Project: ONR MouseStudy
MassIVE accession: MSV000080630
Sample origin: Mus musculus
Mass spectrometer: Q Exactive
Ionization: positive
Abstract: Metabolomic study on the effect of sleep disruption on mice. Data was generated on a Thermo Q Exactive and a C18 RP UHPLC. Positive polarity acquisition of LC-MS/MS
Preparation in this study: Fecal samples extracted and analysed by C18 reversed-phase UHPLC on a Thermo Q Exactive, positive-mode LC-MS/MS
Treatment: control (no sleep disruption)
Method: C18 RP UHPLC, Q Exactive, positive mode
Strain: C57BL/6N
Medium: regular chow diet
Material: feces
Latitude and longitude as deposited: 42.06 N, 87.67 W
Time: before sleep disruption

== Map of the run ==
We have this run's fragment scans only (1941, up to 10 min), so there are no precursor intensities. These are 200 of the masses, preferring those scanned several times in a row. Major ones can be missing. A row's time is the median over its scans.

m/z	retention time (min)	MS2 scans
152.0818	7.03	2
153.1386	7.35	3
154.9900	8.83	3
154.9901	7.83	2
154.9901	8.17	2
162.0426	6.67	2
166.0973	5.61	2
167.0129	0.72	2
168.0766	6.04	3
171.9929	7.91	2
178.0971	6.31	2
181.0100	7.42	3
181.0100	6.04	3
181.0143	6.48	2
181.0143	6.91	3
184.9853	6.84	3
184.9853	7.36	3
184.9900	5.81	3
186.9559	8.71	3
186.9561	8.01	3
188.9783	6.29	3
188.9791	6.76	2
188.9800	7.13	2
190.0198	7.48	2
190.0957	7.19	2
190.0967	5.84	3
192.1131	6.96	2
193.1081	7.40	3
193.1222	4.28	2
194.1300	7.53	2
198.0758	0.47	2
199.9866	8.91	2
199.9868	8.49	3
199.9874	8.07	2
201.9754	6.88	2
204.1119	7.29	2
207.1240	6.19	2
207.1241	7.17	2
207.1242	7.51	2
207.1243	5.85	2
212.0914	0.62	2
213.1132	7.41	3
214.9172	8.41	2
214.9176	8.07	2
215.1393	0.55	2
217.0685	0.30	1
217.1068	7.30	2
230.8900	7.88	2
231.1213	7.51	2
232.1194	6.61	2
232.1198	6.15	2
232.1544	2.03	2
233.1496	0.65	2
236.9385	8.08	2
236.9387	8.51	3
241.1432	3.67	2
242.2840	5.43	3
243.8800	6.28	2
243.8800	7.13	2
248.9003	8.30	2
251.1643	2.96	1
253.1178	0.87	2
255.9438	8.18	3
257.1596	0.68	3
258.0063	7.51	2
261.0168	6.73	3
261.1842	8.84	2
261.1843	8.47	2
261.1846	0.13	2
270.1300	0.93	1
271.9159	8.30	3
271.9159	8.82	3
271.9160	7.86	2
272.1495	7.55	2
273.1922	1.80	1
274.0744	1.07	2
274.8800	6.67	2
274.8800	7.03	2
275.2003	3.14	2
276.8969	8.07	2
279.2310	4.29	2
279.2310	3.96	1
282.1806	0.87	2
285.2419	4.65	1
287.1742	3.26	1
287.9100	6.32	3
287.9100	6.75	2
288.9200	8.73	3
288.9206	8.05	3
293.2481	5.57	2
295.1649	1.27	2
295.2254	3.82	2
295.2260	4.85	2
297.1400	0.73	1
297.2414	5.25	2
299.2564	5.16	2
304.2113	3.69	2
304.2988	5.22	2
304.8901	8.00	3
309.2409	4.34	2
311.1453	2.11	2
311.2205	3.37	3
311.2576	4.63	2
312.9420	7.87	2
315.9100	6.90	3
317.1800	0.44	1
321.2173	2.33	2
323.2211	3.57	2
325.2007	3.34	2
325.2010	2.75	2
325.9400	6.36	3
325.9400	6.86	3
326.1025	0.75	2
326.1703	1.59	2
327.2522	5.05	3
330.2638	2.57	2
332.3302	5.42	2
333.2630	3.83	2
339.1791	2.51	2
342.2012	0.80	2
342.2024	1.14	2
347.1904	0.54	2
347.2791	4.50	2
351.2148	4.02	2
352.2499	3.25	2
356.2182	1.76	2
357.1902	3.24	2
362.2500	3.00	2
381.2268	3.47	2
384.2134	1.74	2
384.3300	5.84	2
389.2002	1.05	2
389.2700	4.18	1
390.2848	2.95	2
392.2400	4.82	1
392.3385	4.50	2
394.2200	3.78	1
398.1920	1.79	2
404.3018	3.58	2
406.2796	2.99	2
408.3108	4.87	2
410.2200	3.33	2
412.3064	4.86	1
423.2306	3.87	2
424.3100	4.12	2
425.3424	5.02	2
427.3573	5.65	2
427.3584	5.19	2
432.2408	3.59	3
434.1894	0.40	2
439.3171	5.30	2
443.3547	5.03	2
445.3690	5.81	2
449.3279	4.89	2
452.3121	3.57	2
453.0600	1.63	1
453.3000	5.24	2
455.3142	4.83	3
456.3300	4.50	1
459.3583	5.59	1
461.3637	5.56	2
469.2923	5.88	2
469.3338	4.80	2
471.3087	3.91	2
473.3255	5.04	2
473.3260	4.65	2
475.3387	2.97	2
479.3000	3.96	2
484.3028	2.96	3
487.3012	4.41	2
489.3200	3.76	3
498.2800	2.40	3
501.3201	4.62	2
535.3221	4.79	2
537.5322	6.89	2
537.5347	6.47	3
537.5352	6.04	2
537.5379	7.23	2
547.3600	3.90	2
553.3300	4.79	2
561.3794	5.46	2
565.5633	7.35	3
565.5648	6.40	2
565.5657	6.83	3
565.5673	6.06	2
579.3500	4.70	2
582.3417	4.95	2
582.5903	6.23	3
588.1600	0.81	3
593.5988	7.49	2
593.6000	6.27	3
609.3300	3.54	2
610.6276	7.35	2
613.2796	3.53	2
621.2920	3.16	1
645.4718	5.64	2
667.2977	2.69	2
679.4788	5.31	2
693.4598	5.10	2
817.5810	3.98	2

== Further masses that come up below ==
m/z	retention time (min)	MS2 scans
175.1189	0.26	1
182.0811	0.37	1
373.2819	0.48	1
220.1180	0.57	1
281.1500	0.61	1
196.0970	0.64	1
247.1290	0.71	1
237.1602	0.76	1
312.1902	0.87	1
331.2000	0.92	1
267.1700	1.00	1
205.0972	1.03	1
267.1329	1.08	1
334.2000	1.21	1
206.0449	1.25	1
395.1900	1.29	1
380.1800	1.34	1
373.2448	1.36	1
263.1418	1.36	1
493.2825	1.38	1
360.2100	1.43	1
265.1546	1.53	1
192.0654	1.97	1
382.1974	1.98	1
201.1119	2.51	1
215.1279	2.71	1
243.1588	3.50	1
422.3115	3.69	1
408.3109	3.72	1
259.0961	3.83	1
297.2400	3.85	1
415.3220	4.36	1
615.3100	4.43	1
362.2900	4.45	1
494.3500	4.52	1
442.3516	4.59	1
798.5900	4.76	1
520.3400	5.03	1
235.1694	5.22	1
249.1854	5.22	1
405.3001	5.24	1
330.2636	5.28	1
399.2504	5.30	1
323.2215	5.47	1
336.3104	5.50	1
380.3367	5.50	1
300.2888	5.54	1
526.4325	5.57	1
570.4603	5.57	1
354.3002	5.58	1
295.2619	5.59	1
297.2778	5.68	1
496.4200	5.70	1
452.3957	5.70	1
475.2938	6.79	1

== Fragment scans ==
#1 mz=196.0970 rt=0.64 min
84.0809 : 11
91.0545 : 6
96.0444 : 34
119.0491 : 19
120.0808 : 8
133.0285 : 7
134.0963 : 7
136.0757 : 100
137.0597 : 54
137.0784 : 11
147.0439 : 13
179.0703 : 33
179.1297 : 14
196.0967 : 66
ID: Tentative: Tyrosine methyl ester (C10H13NO3, [M+H]+), COC(=O)C(N)Cc1ccc(O)cc1, or a close isomer. (Organic acids and derivatives / Carboxylic acids and derivatives).
Assigned peaks: 91.0545 = C7H7+ (C3H7NO3 lost); 119.0491 = C8H7O+ (C2H7NO2 lost); 136.0757 = C8H10NO+ (C2H4O2 lost); 137.0597 = C8H9O2+ (C2H5NO lost); 147.0439 = C9H7O2+; 179.0703 = C10H11O3+ (NH3 lost); 196.0967 = C10H14NO3+ (precursor)

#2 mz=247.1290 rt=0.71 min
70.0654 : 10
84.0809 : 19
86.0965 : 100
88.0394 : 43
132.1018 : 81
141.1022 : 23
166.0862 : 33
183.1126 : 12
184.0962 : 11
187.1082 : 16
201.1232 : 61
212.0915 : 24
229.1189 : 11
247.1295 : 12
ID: [M+H]+, C10H18N2O5, CC(C)CC(NC(=O)C(N)CC(=O)O)C(=O)O, aspartylleucine [level 2] Stereochemistry is not determined. Belongs to Organic acids and derivatives > Carboxylic acids and derivatives.
Assigned peaks: 70.0654 = C4H8N+ (C6H11NO5 lost); 84.0809 = C5H10N+ (C5H9NO5 lost); 86.0965 = C5H12N+ (C5H7NO5 lost); 88.0394 = C3H6NO2+ (C7H13NO3 lost); 132.1018 = C6H14NO2+ (C4H5NO3 lost); 141.1022 = C7H13N2O+ (C3H6O4 lost); 166.0862 = C9H12NO2+; 183.1126 = C9H15N2O2+ (CH2O2 + H2O lost); 184.0962 = C9H14NO3+ (CH5NO2 lost); 187.1082 = C8H15N2O3+ (C2H4O2 lost); 201.1232 = C9H17N2O3+ (CH2O2 lost); 212.0915 = C10H14NO4+ (H2O + NH3 lost); 229.1189 = C10H17N2O4+ (H2O lost); 247.1295 = C10H19N2O5+ (precursor)

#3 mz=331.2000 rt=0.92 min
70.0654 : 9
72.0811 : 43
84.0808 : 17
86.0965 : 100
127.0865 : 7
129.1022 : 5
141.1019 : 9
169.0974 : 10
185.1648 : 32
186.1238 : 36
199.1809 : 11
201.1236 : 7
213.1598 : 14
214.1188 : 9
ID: Tentatively Asn-Val-Val, CC(C)C(NC(=O)C(NC(=O)C(N)CC(N)=O)C(C)C)C(=O)O or a related isomer (C14H26N4O5, [M+H]+). Confidence 0.52. Likely class: Polypeptides.
Assigned peaks: 70.0654 = C4H8N+; 72.0811 = C4H10N+; 84.0808 = C5H10N+; 86.0965 = C5H12N+; 127.0865 = C6H11N2O+; 129.1022 = C6H13N2O+; 141.1019 = C7H13N2O+ (C7H14N2O4 lost); 169.0974 = C8H13N2O2+ (C6H14N2O3 lost); 185.1648 = C10H21N2O+ (C4H6N2O4 lost); 186.1238 = C8H16N3O2+ (C6H11NO3 lost); 199.1809 = C11H23N2O+ (C3H4N2O4 lost); 201.1236 = C9H17N2O3+ (C5H10N2O2 lost); 213.1598 = C11H21N2O2+ (C3H6N2O3 lost); 214.1188 = C9H16N3O3+ (C5H11NO2 lost)
Ranked candidates for C14H26N4O5 [M+H]+: 37% Asn-Val-Val, CC(C)C(NC(=O)C(NC(=O)C(N)CC(N)=O)C(C)C)C(=O)O; 63% something else

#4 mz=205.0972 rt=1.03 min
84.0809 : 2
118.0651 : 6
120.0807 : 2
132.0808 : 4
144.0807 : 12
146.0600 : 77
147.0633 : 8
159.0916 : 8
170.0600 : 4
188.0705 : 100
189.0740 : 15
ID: Neutral formula C11H12N2O2 ([M+H]+); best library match Tryptophan, SMILES NC(Cc1c[nH]c2ccccc12)C(=O)O. Ambiguous: O=C(O)CNCc1c[nH]c2ccccc12 fits too. Compound class: Organoheterocyclic compounds > Indoles and derivatives.
Assigned peaks: 118.0651 = C8H8N+ (C3H5NO2 lost); 132.0808 = C9H10N+ (C2H3NO2 lost); 144.0807 = C10H10N+ (CH3NO2 lost); 146.0600 = C9H8NO+ (C2H5NO lost); 159.0916 = C10H11N2+ (CH2O2 lost); 170.0600 = C11H8NO+ (H2O + NH3 lost); 188.0705 = C11H10NO2+ (NH3 lost)

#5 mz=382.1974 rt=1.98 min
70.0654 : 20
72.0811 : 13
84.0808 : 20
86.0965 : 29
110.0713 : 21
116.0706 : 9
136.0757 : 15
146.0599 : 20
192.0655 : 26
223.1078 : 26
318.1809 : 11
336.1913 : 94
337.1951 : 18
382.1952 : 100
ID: Tentatively Ser-Tyr-Ile, CCC(C)C(NC(=O)C(Cc1ccc(O)cc1)NC(=O)C(N)CO)C(=O)O or a related isomer (C18H27N3O6, [M+H]+). Confidence 0.51.
Assigned peaks: 70.0654 = C4H8N+; 72.0811 = C4H10N+; 84.0808 = C5H10N+; 86.0965 = C5H12N+; 110.0713 = C5H8N3+; 116.0706 = C5H10NO2+; 136.0757 = C8H10NO+; 146.0599 = C9H8NO+; 192.0655 = C10H10NO3+ (C8H18N2O3 lost); 223.1078 = C11H15N2O3+ (C7H13NO3 lost); 318.1809 = C17H24N3O3+ (CH2O2 + H2O lost); 336.1913 = C17H26N3O4+ (CH2O2 lost); 382.1952 = C18H28N3O6+ (precursor)

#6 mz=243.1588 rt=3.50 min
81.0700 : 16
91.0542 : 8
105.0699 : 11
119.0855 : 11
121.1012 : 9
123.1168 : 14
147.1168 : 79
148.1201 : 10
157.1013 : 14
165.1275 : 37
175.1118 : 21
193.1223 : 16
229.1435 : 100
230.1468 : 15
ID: A weak lead: FA 12:2;O2 methyl ester, C13H22O4, [M+H]+. Confidence 0.54.
Assigned peaks: 81.0700 = C6H9+ (C7H14O4 lost); 91.0542 = C7H7+; 105.0699 = C8H9+; 119.0855 = C9H11+; 123.1168 = C9H15+ (C4H8O4 lost); 147.1168 = C11H15+; 157.1013 = C12H13+; 165.1275 = C11H17O+ (C2H6O3 lost); 175.1118 = C12H15O+; 193.1223 = C12H17O2+; 229.1435 = C12H21O4+ (CH2 lost)

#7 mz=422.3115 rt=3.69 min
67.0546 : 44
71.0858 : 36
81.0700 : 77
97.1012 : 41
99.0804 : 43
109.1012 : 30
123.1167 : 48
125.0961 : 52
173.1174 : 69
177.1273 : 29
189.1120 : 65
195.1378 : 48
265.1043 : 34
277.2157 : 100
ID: Probably MG 18:1;O3, C21H40O7, as [M+NH4]+. Confidence 0.84.
Assigned peaks: 67.0546 = C5H7+; 71.0858 = C5H11+; 81.0700 = C6H9+; 97.1012 = C7H13+; 99.0804 = C6H11O+; 109.1012 = C8H13+; 123.1167 = C9H15+; 125.0961 = C8H13O+; 173.1174 = C9H17O3+; 177.1273 = C12H17O+; 189.1120 = C9H17O4+; 195.1378 = C12H19O2+; 277.2157 = C18H29O2+

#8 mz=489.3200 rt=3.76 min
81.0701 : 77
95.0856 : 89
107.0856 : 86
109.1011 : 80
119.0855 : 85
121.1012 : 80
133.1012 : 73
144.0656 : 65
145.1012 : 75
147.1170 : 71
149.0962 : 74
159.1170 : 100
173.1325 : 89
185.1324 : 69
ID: Tentatively CC1(C)CCC2(C(=O)O)CCC3=C(CCC4C3(C)CCC3C4(C)CC(O)C(O)C3(C)C(=O)O)C2C1 or a related isomer (C29H44O6, [M+H]+). This scan alone may not settle the call. Confidence 0.52.
Assigned peaks: 81.0701 = C6H9+; 95.0856 = C7H11+; 107.0856 = C8H11+; 109.1011 = C8H13+; 119.0855 = C9H11+; 145.1012 = C11H13+; 147.1170 = C11H15+; 149.0962 = C10H13O+; 159.1170 = C12H15+; 173.1325 = C13H17+; 185.1324 = C14H17+
Ranked candidates for C29H44O6 [M+H]+: 34% CC1(C)CCC2(C(=O)O)CCC3=C(CCC4C3(C)CCC3C4(C)CC(O)C(O)C3(C)C(=O)O)C2C1; 66% something else

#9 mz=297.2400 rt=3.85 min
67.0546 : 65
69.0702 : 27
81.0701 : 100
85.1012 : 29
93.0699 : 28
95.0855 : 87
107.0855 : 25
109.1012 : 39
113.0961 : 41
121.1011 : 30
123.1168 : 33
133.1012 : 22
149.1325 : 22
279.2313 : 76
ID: Lipid FA 18:1;O2 (C18H34O4, [M+H-H2O]+), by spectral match. Class: fatty acid.
Assigned peaks: 67.0546 = C5H7+; 69.0702 = C5H9+; 81.0701 = C6H9+; 85.1012 = C6H13+; 93.0699 = C7H9+; 95.0855 = C7H11+; 107.0855 = C8H11+ (C10H22O3 lost); 109.1012 = C8H13+ (C10H20O3 lost); 113.0961 = C7H13O+ (C11H20O2 lost); 123.1168 = C9H15+ (C9H18O3 lost); 149.1325 = C11H17+ (C7H16O3 lost); 279.2313 = C18H31O2+ (H2O lost)

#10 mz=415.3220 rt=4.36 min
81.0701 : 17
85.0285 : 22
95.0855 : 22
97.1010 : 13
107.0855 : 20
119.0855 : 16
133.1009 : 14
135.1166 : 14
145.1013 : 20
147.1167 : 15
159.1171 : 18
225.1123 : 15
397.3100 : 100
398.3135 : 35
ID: [M+H-2H2O]+ of C27H46O5; probably trihydroxycholestanoic acid, CC(CCCC(C)C1CCC2C3C(O)CC4CC(O)CCC4(C)C3CC(O)C12C)C(=O)O or a near isomer. Confidence 0.80. Likely class: Steroids and steroid derivatives.
Assigned peaks: 81.0701 = C6H9+; 85.0285 = C4H5O2+; 95.0855 = C7H11+; 97.1010 = C7H13+; 107.0855 = C8H11+; 119.0855 = C9H11+; 135.1166 = C10H15+; 145.1013 = C11H13+; 147.1167 = C11H15+; 159.1171 = C12H15+; 397.3100 = C27H41O2+ (H2O lost)
Ranked candidates for C27H46O5 [M+H-2H2O]+: 20% trihydroxycholestanoic acid, CC(CCCC(C)C1CCC2C3C(O)CC4CC(O)CCC4(C)C3CC(O)C12C)C(=O)O; 6% CC(CCCC(C)C1CC(O)C2C3C(O)CC4CC(O)CCC4(C)C3CCC12C)C(=O)O; 4% CCC1C(O)C2C(CC(O)C3(C)C(C(C)CC(C)C(=O)O)CCC23)C2(C)CCC(O)CC12; 70% something else

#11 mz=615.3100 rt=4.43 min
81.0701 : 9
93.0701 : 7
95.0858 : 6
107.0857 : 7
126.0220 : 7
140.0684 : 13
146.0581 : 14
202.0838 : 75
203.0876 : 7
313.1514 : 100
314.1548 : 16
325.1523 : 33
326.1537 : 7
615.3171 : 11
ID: [M+Na]+ of C33H44N4O6; best candidate, uncertain: Urobilinogen, CCC1=C(C)C(Cc2[nH]c(Cc3[nH]c(CC4NC(=O)C(C)=C4CC)c(C)c3CCC(=O)O)c(CCC(=O)O)c2C)NC1=O. Confidence 0.69. Likely class: Tetrapyrroles and derivatives.
Assigned peaks: 81.0701 = C6H9+; 93.0701 = C7H9+; 95.0858 = C7H11+; 107.0857 = C8H11+; 140.0684 = C5H11NNaO2+; 146.0581 = C7H9NNaO+; 615.3171 = C33H44N4NaO6+ (precursor)
Ranked candidates for C33H44N4O6 [M+Na]+: 69% Urobilinogen, CCC1=C(C)C(Cc2[nH]c(Cc3[nH]c(CC4NC(=O)C(C)=C4CC)c(C)c3CCC(=O)O)c(CCC(=O)O)c2C)NC1=O; 8% CCC1=C(C)C(Cc2[nH]c(Cc3[nH]c(CC4NC(=O)C(CC)=C4C)c(C)c3CCC(=O)O)c(CCC(=O)O)c2C)NC1=O; 23% something else

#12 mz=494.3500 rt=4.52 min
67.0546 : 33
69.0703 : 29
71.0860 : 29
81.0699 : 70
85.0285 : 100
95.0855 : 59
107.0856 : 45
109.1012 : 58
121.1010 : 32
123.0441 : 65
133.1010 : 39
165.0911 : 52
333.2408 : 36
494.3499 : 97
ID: acylcarnitine; CAR 21:4;O2; C28H47NO6; [M+H]+.
Assigned peaks: 67.0546 = C5H7+; 69.0703 = C5H9+; 71.0860 = C5H11+; 81.0699 = C6H9+; 85.0285 = C4H5O2+; 95.0855 = C7H11+; 107.0856 = C8H11+; 109.1012 = C8H13+; 123.0441 = C7H7O2+; 165.0911 = C10H13O2+; 333.2408 = C21H33O3+ (C7H15NO3 lost); 494.3499 = C28H48NO6+ (precursor)

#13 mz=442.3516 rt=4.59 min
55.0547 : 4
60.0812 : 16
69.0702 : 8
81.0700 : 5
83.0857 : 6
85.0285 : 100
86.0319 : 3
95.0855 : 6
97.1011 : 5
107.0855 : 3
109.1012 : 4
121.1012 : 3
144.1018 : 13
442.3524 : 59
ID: acylcarnitine; CAR 18:1;O; C25H47NO5; [M+H]+. The places of the oxygens and of any double bond are not determined.
Assigned peaks: 60.0812 = C3H10N+; 69.0702 = C5H9+; 81.0700 = C6H9+; 83.0857 = C6H11+; 85.0285 = C4H5O2+; 95.0855 = C7H11+; 97.1011 = C7H13+; 109.1012 = C8H13+; 144.1018 = C7H14NO2+; 442.3524 = C25H48NO5+ (precursor)

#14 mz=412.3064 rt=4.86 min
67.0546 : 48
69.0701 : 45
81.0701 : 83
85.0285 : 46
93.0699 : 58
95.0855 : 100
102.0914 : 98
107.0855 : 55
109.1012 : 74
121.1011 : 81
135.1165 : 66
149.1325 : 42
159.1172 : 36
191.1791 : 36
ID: Level 3: CAR 16:2;O | C23H41NO5 | [M+H]+.
Assigned peaks: 67.0546 = C5H7+; 69.0701 = C5H9+; 81.0701 = C6H9+; 85.0285 = C4H5O2+; 93.0699 = C7H9+; 95.0855 = C7H11+; 102.0914 = C5H12NO+; 107.0855 = C8H11+; 109.1012 = C8H13+; 135.1165 = C10H15+; 149.1325 = C11H17+; 159.1172 = C12H15+; 191.1791 = C14H23+

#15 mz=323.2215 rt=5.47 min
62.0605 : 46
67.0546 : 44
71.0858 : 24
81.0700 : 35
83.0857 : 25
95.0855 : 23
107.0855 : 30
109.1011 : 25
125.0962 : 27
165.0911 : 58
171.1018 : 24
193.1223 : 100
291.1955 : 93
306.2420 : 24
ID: A weak lead: FA 18:4;O2 methyl ester, C19H30O4, [M+H]+. Confidence 0.51.
Assigned peaks: 67.0546 = C5H7+; 71.0858 = C5H11+; 81.0700 = C6H9+; 83.0857 = C6H11+; 95.0855 = C7H11+; 107.0855 = C8H11+; 109.1011 = C8H13+; 125.0962 = C8H13O+ (C11H18O3 lost); 165.0911 = C10H13O2+ (C9H18O2 lost); 171.1018 = C9H15O3+ (C10H16O lost); 193.1223 = C12H17O2+ (C7H14O2 lost); 291.1955 = C18H27O3+ (CH4O lost)

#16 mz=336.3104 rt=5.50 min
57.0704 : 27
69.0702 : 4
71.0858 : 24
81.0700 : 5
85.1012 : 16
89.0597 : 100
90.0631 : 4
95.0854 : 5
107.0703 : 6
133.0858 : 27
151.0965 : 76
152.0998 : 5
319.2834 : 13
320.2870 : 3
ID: [M+NH4]+ of C18H38O4; probably Triethylene Glycol Monododecyl Ether, CCCCCCCCCCCCOCCOCCOCCO or a near isomer. Confidence 0.79. Likely class: Organooxygen compounds.
Assigned peaks: 57.0704 = C4H9+; 69.0702 = C5H9+; 71.0858 = C5H11+; 81.0700 = C6H9+; 85.1012 = C6H13+; 95.0854 = C7H11+; 107.0703 = C4H11O3+; 151.0965 = C6H15O4+ (C12H27N lost); 319.2834 = C18H39O4+ (NH3 lost)

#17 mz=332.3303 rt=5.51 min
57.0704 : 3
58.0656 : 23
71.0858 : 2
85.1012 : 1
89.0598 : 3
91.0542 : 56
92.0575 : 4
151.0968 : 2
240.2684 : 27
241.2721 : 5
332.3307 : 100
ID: [M]+ of C23H42N; probably Benzyl-dimethyl-tetradecylammonium, CCCCCCCCCCCCCC[N+](C)(C)Cc1ccccc1 or a near isomer. Confidence 0.82. Likely class: Benzene and substituted derivatives.
Assigned peaks: 57.0704 = C4H9+; 58.0656 = C3H8N+; 71.0858 = C5H11+; 91.0542 = C7H7+; 240.2684 = C16H34N+ (C7H8 lost); 332.3307 = C23H42N+ (precursor)

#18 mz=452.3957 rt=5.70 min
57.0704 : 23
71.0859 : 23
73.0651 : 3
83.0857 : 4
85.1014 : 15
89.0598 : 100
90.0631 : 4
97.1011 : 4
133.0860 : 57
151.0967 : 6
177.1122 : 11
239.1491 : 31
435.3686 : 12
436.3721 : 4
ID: Tentatively CCCCCCCCCCCCCCOCCOCCOCCOCCOCCO or a related isomer (C24H50O6, [M+NH4]+). Confidence 0.55. Likely class: Organooxygen compounds.
Assigned peaks: 57.0704 = C4H9+; 71.0859 = C5H11+; 85.1014 = C6H13+; 97.1011 = C7H13+; 151.0967 = C6H15O4+; 239.1491 = C10H23O6+; 435.3686 = C24H51O6+ (NH3 lost)

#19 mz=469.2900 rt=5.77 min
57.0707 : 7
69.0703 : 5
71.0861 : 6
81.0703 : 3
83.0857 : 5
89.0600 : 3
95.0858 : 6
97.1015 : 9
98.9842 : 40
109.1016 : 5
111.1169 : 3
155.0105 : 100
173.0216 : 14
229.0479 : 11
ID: Probably LPG O-16:1, C22H45O8P, as [M+H]+. This scan alone may not settle the call. Confidence 0.80.
Assigned peaks: 57.0707 = C4H9+; 69.0703 = C5H9+; 71.0861 = C5H11+; 83.0857 = C6H11+; 95.0858 = C7H11+; 97.1015 = C7H13+; 98.9842 = H4O4P+; 109.1016 = C8H13+; 155.0105 = C3H8O5P+; 173.0216 = C3H10O6P+

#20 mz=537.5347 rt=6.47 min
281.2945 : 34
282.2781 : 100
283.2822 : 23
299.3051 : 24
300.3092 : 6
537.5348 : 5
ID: Tentatively N-[2-(hexadecanoylamino)ethyl]hexadecanamide, CCCCCCCCCCCCCCCC(=O)NCCNC(=O)CCCCCCCCCCCCCCC or a related isomer (C34H68N2O2, [M+H]+). Confidence 0.68. Likely class: Fatty Acyls.
Assigned peaks: 281.2945 = C18H37N2+; 282.2781 = C18H36NO+; 299.3051 = C18H39N2O+; 537.5348 = C34H69N2O2+ (precursor)

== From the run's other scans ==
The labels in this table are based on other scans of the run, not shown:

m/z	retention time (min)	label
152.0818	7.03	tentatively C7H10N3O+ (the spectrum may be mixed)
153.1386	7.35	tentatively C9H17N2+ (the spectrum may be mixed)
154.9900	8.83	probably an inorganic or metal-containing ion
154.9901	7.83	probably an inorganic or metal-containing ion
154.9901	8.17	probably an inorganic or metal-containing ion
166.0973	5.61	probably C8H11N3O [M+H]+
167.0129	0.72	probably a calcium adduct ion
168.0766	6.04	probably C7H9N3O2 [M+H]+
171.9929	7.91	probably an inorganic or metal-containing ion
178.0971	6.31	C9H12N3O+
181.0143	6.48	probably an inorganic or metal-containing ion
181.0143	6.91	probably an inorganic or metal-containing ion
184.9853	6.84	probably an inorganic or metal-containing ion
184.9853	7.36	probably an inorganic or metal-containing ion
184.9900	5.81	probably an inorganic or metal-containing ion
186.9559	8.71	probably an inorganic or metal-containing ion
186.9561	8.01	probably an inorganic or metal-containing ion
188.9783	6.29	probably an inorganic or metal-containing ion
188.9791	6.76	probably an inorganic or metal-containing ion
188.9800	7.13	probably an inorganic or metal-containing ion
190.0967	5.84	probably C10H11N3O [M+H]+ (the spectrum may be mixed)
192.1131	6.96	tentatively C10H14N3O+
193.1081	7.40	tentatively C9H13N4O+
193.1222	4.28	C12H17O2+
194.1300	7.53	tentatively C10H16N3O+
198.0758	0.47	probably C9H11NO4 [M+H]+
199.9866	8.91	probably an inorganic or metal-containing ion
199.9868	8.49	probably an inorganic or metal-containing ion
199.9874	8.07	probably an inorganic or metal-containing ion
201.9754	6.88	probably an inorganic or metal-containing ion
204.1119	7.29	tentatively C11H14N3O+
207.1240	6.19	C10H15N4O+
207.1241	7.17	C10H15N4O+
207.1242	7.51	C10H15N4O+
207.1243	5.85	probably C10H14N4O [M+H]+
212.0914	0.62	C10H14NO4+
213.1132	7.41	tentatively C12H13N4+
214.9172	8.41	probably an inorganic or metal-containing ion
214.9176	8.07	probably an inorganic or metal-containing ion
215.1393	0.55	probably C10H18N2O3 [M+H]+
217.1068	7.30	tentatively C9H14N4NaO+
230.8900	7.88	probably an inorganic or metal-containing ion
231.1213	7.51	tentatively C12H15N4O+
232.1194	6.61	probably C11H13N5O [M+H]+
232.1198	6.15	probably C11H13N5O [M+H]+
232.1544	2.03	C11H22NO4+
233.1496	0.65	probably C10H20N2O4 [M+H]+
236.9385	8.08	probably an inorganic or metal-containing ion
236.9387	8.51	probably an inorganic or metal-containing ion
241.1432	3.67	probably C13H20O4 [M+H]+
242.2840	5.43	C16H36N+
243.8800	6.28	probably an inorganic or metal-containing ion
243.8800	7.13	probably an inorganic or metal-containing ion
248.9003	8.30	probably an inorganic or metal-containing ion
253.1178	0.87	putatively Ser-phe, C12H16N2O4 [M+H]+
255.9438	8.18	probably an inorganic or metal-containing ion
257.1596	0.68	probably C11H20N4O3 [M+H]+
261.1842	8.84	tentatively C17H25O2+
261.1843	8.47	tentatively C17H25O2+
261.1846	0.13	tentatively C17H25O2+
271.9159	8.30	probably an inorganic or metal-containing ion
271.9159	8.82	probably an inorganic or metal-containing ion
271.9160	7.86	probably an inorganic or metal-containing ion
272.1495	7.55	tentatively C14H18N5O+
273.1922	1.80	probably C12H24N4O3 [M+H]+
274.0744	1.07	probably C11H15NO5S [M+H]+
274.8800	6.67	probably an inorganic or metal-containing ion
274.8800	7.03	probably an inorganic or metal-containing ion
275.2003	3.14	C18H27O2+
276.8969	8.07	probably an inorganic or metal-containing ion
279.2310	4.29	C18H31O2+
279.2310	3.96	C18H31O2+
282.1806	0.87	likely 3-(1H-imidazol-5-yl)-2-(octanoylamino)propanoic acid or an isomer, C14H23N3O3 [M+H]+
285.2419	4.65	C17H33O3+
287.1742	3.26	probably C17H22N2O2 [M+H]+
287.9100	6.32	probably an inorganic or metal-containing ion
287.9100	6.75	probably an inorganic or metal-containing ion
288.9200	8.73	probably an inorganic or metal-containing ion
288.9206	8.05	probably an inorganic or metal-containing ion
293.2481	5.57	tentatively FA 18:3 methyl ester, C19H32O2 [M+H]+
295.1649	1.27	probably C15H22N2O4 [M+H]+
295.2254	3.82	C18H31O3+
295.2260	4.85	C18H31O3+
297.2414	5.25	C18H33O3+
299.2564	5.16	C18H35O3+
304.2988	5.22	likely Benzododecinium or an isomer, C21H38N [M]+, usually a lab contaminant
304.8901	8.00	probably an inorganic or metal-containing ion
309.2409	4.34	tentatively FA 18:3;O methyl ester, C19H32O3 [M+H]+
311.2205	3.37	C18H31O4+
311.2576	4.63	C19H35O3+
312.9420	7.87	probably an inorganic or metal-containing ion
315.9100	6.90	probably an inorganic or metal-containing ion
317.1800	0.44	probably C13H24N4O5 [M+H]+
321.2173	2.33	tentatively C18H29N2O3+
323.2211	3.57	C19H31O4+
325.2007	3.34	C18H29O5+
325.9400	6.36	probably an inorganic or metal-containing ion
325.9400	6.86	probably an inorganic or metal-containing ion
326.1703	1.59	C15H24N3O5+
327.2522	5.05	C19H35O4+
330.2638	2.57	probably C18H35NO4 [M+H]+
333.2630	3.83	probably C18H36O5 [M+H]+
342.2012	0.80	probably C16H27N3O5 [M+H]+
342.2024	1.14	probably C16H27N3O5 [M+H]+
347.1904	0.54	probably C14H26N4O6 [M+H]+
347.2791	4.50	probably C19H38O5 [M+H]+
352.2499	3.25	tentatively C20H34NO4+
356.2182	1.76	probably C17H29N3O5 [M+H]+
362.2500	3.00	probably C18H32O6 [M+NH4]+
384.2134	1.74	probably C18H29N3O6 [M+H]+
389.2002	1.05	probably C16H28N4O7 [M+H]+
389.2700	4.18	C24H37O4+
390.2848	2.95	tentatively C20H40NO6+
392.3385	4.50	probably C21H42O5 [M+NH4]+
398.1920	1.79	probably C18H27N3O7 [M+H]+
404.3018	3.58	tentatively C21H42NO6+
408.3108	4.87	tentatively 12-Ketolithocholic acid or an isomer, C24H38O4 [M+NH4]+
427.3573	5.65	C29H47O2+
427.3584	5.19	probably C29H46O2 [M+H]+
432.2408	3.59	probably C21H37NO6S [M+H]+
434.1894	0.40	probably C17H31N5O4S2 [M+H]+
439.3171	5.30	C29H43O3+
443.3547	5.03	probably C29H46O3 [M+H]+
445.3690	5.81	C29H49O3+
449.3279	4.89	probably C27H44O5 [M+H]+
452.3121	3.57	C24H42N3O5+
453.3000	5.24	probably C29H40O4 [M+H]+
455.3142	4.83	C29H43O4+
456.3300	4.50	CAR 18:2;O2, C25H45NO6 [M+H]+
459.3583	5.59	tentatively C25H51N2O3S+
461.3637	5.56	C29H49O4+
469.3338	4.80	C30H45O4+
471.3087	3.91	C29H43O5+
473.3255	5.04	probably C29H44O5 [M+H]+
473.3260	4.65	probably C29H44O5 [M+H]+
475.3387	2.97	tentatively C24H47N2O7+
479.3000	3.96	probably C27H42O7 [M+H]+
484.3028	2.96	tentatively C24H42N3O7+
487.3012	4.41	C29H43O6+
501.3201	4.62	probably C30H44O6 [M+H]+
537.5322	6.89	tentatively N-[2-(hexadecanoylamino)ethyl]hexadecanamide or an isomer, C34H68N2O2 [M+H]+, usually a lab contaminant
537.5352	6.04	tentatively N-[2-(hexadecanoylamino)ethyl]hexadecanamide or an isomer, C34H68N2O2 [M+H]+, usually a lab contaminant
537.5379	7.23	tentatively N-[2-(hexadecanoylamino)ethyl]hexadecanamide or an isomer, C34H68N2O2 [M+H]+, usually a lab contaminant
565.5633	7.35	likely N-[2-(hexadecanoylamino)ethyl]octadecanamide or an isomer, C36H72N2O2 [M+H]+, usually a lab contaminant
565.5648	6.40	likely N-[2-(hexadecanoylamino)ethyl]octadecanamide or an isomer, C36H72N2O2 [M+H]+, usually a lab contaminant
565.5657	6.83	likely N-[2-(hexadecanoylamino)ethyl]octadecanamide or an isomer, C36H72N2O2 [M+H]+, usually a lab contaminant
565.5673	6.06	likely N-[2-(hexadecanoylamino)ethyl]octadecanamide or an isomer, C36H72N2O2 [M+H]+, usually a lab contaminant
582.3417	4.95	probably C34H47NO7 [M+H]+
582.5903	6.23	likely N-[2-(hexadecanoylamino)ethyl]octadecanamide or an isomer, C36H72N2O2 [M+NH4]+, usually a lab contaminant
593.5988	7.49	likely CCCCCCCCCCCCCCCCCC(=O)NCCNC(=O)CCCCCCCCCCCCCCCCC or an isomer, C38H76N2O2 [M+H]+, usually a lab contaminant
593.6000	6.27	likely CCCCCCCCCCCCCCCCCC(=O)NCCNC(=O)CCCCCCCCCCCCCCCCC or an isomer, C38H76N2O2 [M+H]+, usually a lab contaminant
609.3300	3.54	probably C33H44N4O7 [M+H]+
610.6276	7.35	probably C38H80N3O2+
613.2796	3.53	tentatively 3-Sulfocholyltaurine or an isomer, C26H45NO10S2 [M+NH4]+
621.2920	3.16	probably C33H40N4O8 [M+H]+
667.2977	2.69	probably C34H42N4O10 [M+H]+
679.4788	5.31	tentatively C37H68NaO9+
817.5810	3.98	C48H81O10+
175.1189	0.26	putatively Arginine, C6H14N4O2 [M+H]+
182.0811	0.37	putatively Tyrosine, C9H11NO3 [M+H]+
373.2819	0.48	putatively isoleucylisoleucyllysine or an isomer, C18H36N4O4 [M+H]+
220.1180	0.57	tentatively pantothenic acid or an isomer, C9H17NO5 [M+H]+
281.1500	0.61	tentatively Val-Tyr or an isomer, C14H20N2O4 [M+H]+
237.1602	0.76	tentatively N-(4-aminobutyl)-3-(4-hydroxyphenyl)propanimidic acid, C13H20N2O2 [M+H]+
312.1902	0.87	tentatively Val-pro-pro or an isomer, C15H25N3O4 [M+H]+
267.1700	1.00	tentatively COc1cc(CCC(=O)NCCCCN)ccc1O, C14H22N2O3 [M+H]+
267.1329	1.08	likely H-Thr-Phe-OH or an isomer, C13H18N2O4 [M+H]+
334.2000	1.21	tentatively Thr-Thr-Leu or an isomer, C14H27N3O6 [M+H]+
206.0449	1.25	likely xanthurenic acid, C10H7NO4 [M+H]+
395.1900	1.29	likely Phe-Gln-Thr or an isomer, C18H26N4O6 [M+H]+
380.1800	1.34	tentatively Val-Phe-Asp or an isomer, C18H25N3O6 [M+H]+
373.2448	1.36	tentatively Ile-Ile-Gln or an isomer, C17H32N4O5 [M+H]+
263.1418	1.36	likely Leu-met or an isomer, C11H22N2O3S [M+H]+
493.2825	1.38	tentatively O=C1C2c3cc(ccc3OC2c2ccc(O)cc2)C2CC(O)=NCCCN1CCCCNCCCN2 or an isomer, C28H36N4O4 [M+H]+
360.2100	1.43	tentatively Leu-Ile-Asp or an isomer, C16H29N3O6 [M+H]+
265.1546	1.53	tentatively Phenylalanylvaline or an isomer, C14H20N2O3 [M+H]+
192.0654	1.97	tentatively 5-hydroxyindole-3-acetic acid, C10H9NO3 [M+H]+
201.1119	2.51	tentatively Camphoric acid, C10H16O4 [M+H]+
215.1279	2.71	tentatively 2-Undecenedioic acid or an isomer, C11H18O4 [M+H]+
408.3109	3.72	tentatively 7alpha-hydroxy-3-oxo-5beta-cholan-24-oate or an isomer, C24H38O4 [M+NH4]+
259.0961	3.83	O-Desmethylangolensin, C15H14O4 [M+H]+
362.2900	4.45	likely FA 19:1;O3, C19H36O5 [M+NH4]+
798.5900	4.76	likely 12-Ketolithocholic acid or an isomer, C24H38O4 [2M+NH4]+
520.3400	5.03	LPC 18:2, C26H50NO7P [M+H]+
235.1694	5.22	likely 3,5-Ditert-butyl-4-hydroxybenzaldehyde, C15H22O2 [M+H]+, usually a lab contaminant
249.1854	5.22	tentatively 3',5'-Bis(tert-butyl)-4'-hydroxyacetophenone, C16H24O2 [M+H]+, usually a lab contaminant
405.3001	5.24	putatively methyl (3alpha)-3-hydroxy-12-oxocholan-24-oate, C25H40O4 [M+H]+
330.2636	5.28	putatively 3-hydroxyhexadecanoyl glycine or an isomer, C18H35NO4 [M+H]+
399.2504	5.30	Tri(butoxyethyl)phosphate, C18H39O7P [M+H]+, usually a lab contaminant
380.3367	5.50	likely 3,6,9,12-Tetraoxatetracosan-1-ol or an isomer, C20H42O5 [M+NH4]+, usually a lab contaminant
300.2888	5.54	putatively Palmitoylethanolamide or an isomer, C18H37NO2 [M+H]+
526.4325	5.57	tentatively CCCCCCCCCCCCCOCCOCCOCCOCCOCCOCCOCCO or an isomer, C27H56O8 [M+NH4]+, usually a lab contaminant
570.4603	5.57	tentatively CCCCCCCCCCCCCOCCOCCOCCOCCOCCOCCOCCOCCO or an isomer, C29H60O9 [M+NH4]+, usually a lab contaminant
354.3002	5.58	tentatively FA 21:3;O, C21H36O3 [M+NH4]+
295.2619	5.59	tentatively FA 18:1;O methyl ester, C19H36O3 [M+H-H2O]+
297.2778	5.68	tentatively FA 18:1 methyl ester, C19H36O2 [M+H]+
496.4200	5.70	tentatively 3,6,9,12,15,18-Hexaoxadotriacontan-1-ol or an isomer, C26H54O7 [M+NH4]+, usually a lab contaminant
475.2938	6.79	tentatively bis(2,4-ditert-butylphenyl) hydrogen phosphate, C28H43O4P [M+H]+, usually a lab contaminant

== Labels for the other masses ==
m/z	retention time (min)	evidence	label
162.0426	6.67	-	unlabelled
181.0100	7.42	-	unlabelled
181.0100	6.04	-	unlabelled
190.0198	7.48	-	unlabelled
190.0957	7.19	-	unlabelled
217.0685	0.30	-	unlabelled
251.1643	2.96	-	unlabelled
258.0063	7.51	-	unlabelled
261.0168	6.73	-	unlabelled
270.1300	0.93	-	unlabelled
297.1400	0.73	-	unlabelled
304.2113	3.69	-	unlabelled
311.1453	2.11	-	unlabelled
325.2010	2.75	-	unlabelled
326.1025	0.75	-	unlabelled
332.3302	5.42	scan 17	likely Benzyl-dimethyl-tetradecylammonium or an isomer, C23H42N [M]+, usually a lab contaminant
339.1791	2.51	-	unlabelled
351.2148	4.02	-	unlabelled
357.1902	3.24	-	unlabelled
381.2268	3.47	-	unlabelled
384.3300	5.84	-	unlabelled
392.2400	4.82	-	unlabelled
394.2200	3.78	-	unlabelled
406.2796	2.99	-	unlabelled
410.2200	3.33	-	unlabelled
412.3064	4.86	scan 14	CAR 16:2;O, C23H41NO5 [M+H]+
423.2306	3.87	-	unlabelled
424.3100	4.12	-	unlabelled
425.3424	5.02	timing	probably [M+H-H2O]+ of the molecule that gives 443.3547 (C29H46O3)
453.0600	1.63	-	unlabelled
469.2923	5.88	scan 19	likely LPG O-16:1, C22H45O8P [M+H]+
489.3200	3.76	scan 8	tentatively CC1(C)CCC2(C(=O)O)CCC3=C(CCC4C3(C)CCC3C4(C)CC(O)C(O)C3(C)C(=O)O)C2C1 or an isomer, C29H44O6 [M+H]+
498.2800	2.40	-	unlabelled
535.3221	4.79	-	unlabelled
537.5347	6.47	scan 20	tentatively N-[2-(hexadecanoylamino)ethyl]hexadecanamide or an isomer, C34H68N2O2 [M+H]+, usually a lab contaminant
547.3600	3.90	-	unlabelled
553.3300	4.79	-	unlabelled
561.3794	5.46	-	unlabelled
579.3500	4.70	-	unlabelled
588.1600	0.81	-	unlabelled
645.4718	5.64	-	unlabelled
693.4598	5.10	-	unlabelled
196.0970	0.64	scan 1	tentatively Tyrosine methyl ester or an isomer, C10H13NO3 [M+H]+
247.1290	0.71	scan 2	putatively aspartylleucine or an isomer, C10H18N2O5 [M+H]+
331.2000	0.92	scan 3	tentatively Asn-Val-Val or an isomer, C14H26N4O5 [M+H]+
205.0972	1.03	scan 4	putatively Tryptophan or an isomer, C11H12N2O2 [M+H]+
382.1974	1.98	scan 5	tentatively Ser-Tyr-Ile or an isomer, C18H27N3O6 [M+H]+
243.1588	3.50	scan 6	tentatively FA 12:2;O2 methyl ester, C13H22O4 [M+H]+
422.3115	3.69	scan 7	likely MG 18:1;O3, C21H40O7 [M+NH4]+
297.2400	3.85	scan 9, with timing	putatively FA 18:1;O2, C18H34O4 [M+H-H2O]+, though it may just be [M+H-2H2O]+ of the molecule that gives 333.2630 (C18H36O5)
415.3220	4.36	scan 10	likely trihydroxycholestanoic acid or an isomer, C27H46O5 [M+H-2H2O]+
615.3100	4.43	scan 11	tentatively Urobilinogen, C33H44N4O6 [M+Na]+
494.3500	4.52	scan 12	CAR 21:4;O2, C28H47NO6 [M+H]+
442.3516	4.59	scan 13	CAR 18:1;O, C25H47NO5 [M+H]+
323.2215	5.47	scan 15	tentatively FA 18:4;O2 methyl ester, C19H30O4 [M+H]+
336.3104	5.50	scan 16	likely Triethylene Glycol Monododecyl Ether or an isomer, C18H38O4 [M+NH4]+, usually a lab contaminant
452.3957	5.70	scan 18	tentatively CCCCCCCCCCCCCCOCCOCCOCCOCCOCCO or an isomer, C24H50O6 [M+NH4]+, usually a lab contaminant

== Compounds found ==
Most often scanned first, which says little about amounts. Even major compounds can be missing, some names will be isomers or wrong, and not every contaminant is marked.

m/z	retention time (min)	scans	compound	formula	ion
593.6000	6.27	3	likely CCCCCCCCCCCCCCCCCC(=O)NCCNC(=O)CCCCCCCCCCCCCCCCC or an isomer, usually a lab contaminant	C38H76N2O2	[M+H]+
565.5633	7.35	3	likely N-[2-(hexadecanoylamino)ethyl]octadecanamide or an isomer, usually a lab contaminant	C36H72N2O2	[M+H]+
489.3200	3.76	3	tentatively CC1(C)CCC2(C(=O)O)CCC3=C(CCC4C3(C)CCC3C4(C)CC(O)C(O)C3(C)C(=O)O)C2C1 or an isomer	C29H44O6	[M+H]+
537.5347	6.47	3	tentatively N-[2-(hexadecanoylamino)ethyl]hexadecanamide or an isomer, usually a lab contaminant	C34H68N2O2	[M+H]+
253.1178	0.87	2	putatively Ser-phe	C12H16N2O4	[M+H]+
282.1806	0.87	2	likely 3-(1H-imidazol-5-yl)-2-(octanoylamino)propanoic acid or an isomer	C14H23N3O3	[M+H]+
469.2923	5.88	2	likely LPG O-16:1	C22H45O8P	[M+H]+
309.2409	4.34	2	tentatively FA 18:3;O methyl ester	C19H32O3	[M+H]+
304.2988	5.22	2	likely Benzododecinium or an isomer, usually a lab contaminant	C21H38N	[M]+
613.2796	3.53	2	tentatively 3-Sulfocholyltaurine or an isomer	C26H45NO10S2	[M+NH4]+
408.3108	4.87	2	tentatively 12-Ketolithocholic acid or an isomer	C24H38O4	[M+NH4]+
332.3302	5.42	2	likely Benzyl-dimethyl-tetradecylammonium or an isomer, usually a lab contaminant	C23H42N	[M]+
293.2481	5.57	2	tentatively FA 18:3 methyl ester	C19H32O2	[M+H]+
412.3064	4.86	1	CAR 16:2;O	C23H41NO5	[M+H]+
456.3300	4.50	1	CAR 18:2;O2	C25H45NO6	[M+H]+
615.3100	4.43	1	tentatively Urobilinogen	C33H44N4O6	[M+Na]+
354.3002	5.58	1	tentatively FA 21:3;O	C21H36O3	[M+NH4]+
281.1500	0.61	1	tentatively Val-Tyr or an isomer	C14H20N2O4	[M+H]+
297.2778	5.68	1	tentatively FA 18:1 methyl ester	C19H36O2	[M+H]+
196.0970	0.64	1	tentatively Tyrosine methyl ester or an isomer	C10H13NO3	[M+H]+
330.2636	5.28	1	putatively 3-hydroxyhexadecanoyl glycine or an isomer	C18H35NO4	[M+H]+
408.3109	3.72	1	tentatively 7alpha-hydroxy-3-oxo-5beta-cholan-24-oate or an isomer	C24H38O4	[M+NH4]+
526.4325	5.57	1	tentatively CCCCCCCCCCCCCOCCOCCOCCOCCOCCOCCOCCO or an isomer, usually a lab contaminant	C27H56O8	[M+NH4]+
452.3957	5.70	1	tentatively CCCCCCCCCCCCCCOCCOCCOCCOCCOCCO or an isomer, usually a lab contaminant	C24H50O6	[M+NH4]+
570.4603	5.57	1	tentatively CCCCCCCCCCCCCOCCOCCOCCOCCOCCOCCOCCOCCO or an isomer, usually a lab contaminant	C29H60O9	[M+NH4]+
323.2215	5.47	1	tentatively FA 18:4;O2 methyl ester	C19H30O4	[M+H]+
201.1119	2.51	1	tentatively Camphoric acid	C10H16O4	[M+H]+
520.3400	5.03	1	LPC 18:2	C26H50NO7P	[M+H]+
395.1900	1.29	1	likely Phe-Gln-Thr or an isomer	C18H26N4O6	[M+H]+
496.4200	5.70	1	tentatively 3,6,9,12,15,18-Hexaoxadotriacontan-1-ol or an isomer, usually a lab contaminant	C26H54O7	[M+NH4]+
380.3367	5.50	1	likely 3,6,9,12-Tetraoxatetracosan-1-ol or an isomer, usually a lab contaminant	C20H42O5	[M+NH4]+
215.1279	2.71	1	tentatively 2-Undecenedioic acid or an isomer	C11H18O4	[M+H]+
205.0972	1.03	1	putatively Tryptophan or an isomer	C11H12N2O2	[M+H]+
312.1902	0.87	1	tentatively Val-pro-pro or an isomer	C15H25N3O4	[M+H]+
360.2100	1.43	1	tentatively Leu-Ile-Asp or an isomer	C16H29N3O6	[M+H]+
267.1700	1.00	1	tentatively COc1cc(CCC(=O)NCCCCN)ccc1O	C14H22N2O3	[M+H]+
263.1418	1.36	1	likely Leu-met or an isomer	C11H22N2O3S	[M+H]+
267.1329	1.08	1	likely H-Thr-Phe-OH or an isomer	C13H18N2O4	[M+H]+
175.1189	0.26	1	putatively Arginine	C6H14N4O2	[M+H]+
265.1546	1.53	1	tentatively Phenylalanylvaline or an isomer	C14H20N2O3	[M+H]+
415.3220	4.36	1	likely trihydroxycholestanoic acid or an isomer	C27H46O5	[M+H-2H2O]+
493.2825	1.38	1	tentatively O=C1C2c3cc(ccc3OC2c2ccc(O)cc2)C2CC(O)=NCCCN1CCCCNCCCN2 or an isomer	C28H36N4O4	[M+H]+
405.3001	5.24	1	putatively methyl (3alpha)-3-hydroxy-12-oxocholan-24-oate	C25H40O4	[M+H]+
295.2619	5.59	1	tentatively FA 18:1;O methyl ester	C19H36O3	[M+H-H2O]+
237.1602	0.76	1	tentatively N-(4-aminobutyl)-3-(4-hydroxyphenyl)propanimidic acid	C13H20N2O2	[M+H]+
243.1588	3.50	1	tentatively FA 12:2;O2 methyl ester	C13H22O4	[M+H]+
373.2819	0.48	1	putatively isoleucylisoleucyllysine or an isomer	C18H36N4O4	[M+H]+
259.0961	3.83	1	O-Desmethylangolensin	C15H14O4	[M+H]+
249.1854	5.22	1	tentatively 3',5'-Bis(tert-butyl)-4'-hydroxyacetophenone, usually a lab contaminant	C16H24O2	[M+H]+
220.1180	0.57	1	tentatively pantothenic acid or an isomer	C9H17NO5	[M+H]+
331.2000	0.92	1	tentatively Asn-Val-Val or an isomer	C14H26N4O5	[M+H]+
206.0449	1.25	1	likely xanthurenic acid	C10H7NO4	[M+H]+
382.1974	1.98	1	tentatively Ser-Tyr-Ile or an isomer	C18H27N3O6	[M+H]+
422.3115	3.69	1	likely MG 18:1;O3	C21H40O7	[M+NH4]+
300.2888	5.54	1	putatively Palmitoylethanolamide or an isomer	C18H37NO2	[M+H]+
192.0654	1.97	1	tentatively 5-hydroxyindole-3-acetic acid	C10H9NO3	[M+H]+
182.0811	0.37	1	putatively Tyrosine	C9H11NO3	[M+H]+
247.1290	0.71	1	putatively aspartylleucine or an isomer	C10H18N2O5	[M+H]+
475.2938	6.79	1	tentatively bis(2,4-ditert-butylphenyl) hydrogen phosphate, usually a lab contaminant	C28H43O4P	[M+H]+
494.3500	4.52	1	CAR 21:4;O2	C28H47NO6	[M+H]+
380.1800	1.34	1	tentatively Val-Phe-Asp or an isomer	C18H25N3O6	[M+H]+
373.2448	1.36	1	tentatively Ile-Ile-Gln or an isomer	C17H32N4O5	[M+H]+
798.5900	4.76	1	likely 12-Ketolithocholic acid or an isomer	C24H38O4	[2M+NH4]+
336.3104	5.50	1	likely Triethylene Glycol Monododecyl Ether or an isomer, usually a lab contaminant	C18H38O4	[M+NH4]+
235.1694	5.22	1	likely 3,5-Ditert-butyl-4-hydroxybenzaldehyde, usually a lab contaminant	C15H22O2	[M+H]+
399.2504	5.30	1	Tri(butoxyethyl)phosphate, usually a lab contaminant	C18H39O7P	[M+H]+
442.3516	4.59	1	CAR 18:1;O	C25H47NO5	[M+H]+
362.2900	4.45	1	likely FA 19:1;O3	C19H36O5	[M+NH4]+
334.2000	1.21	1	tentatively Thr-Thr-Leu or an isomer	C14H27N3O6	[M+H]+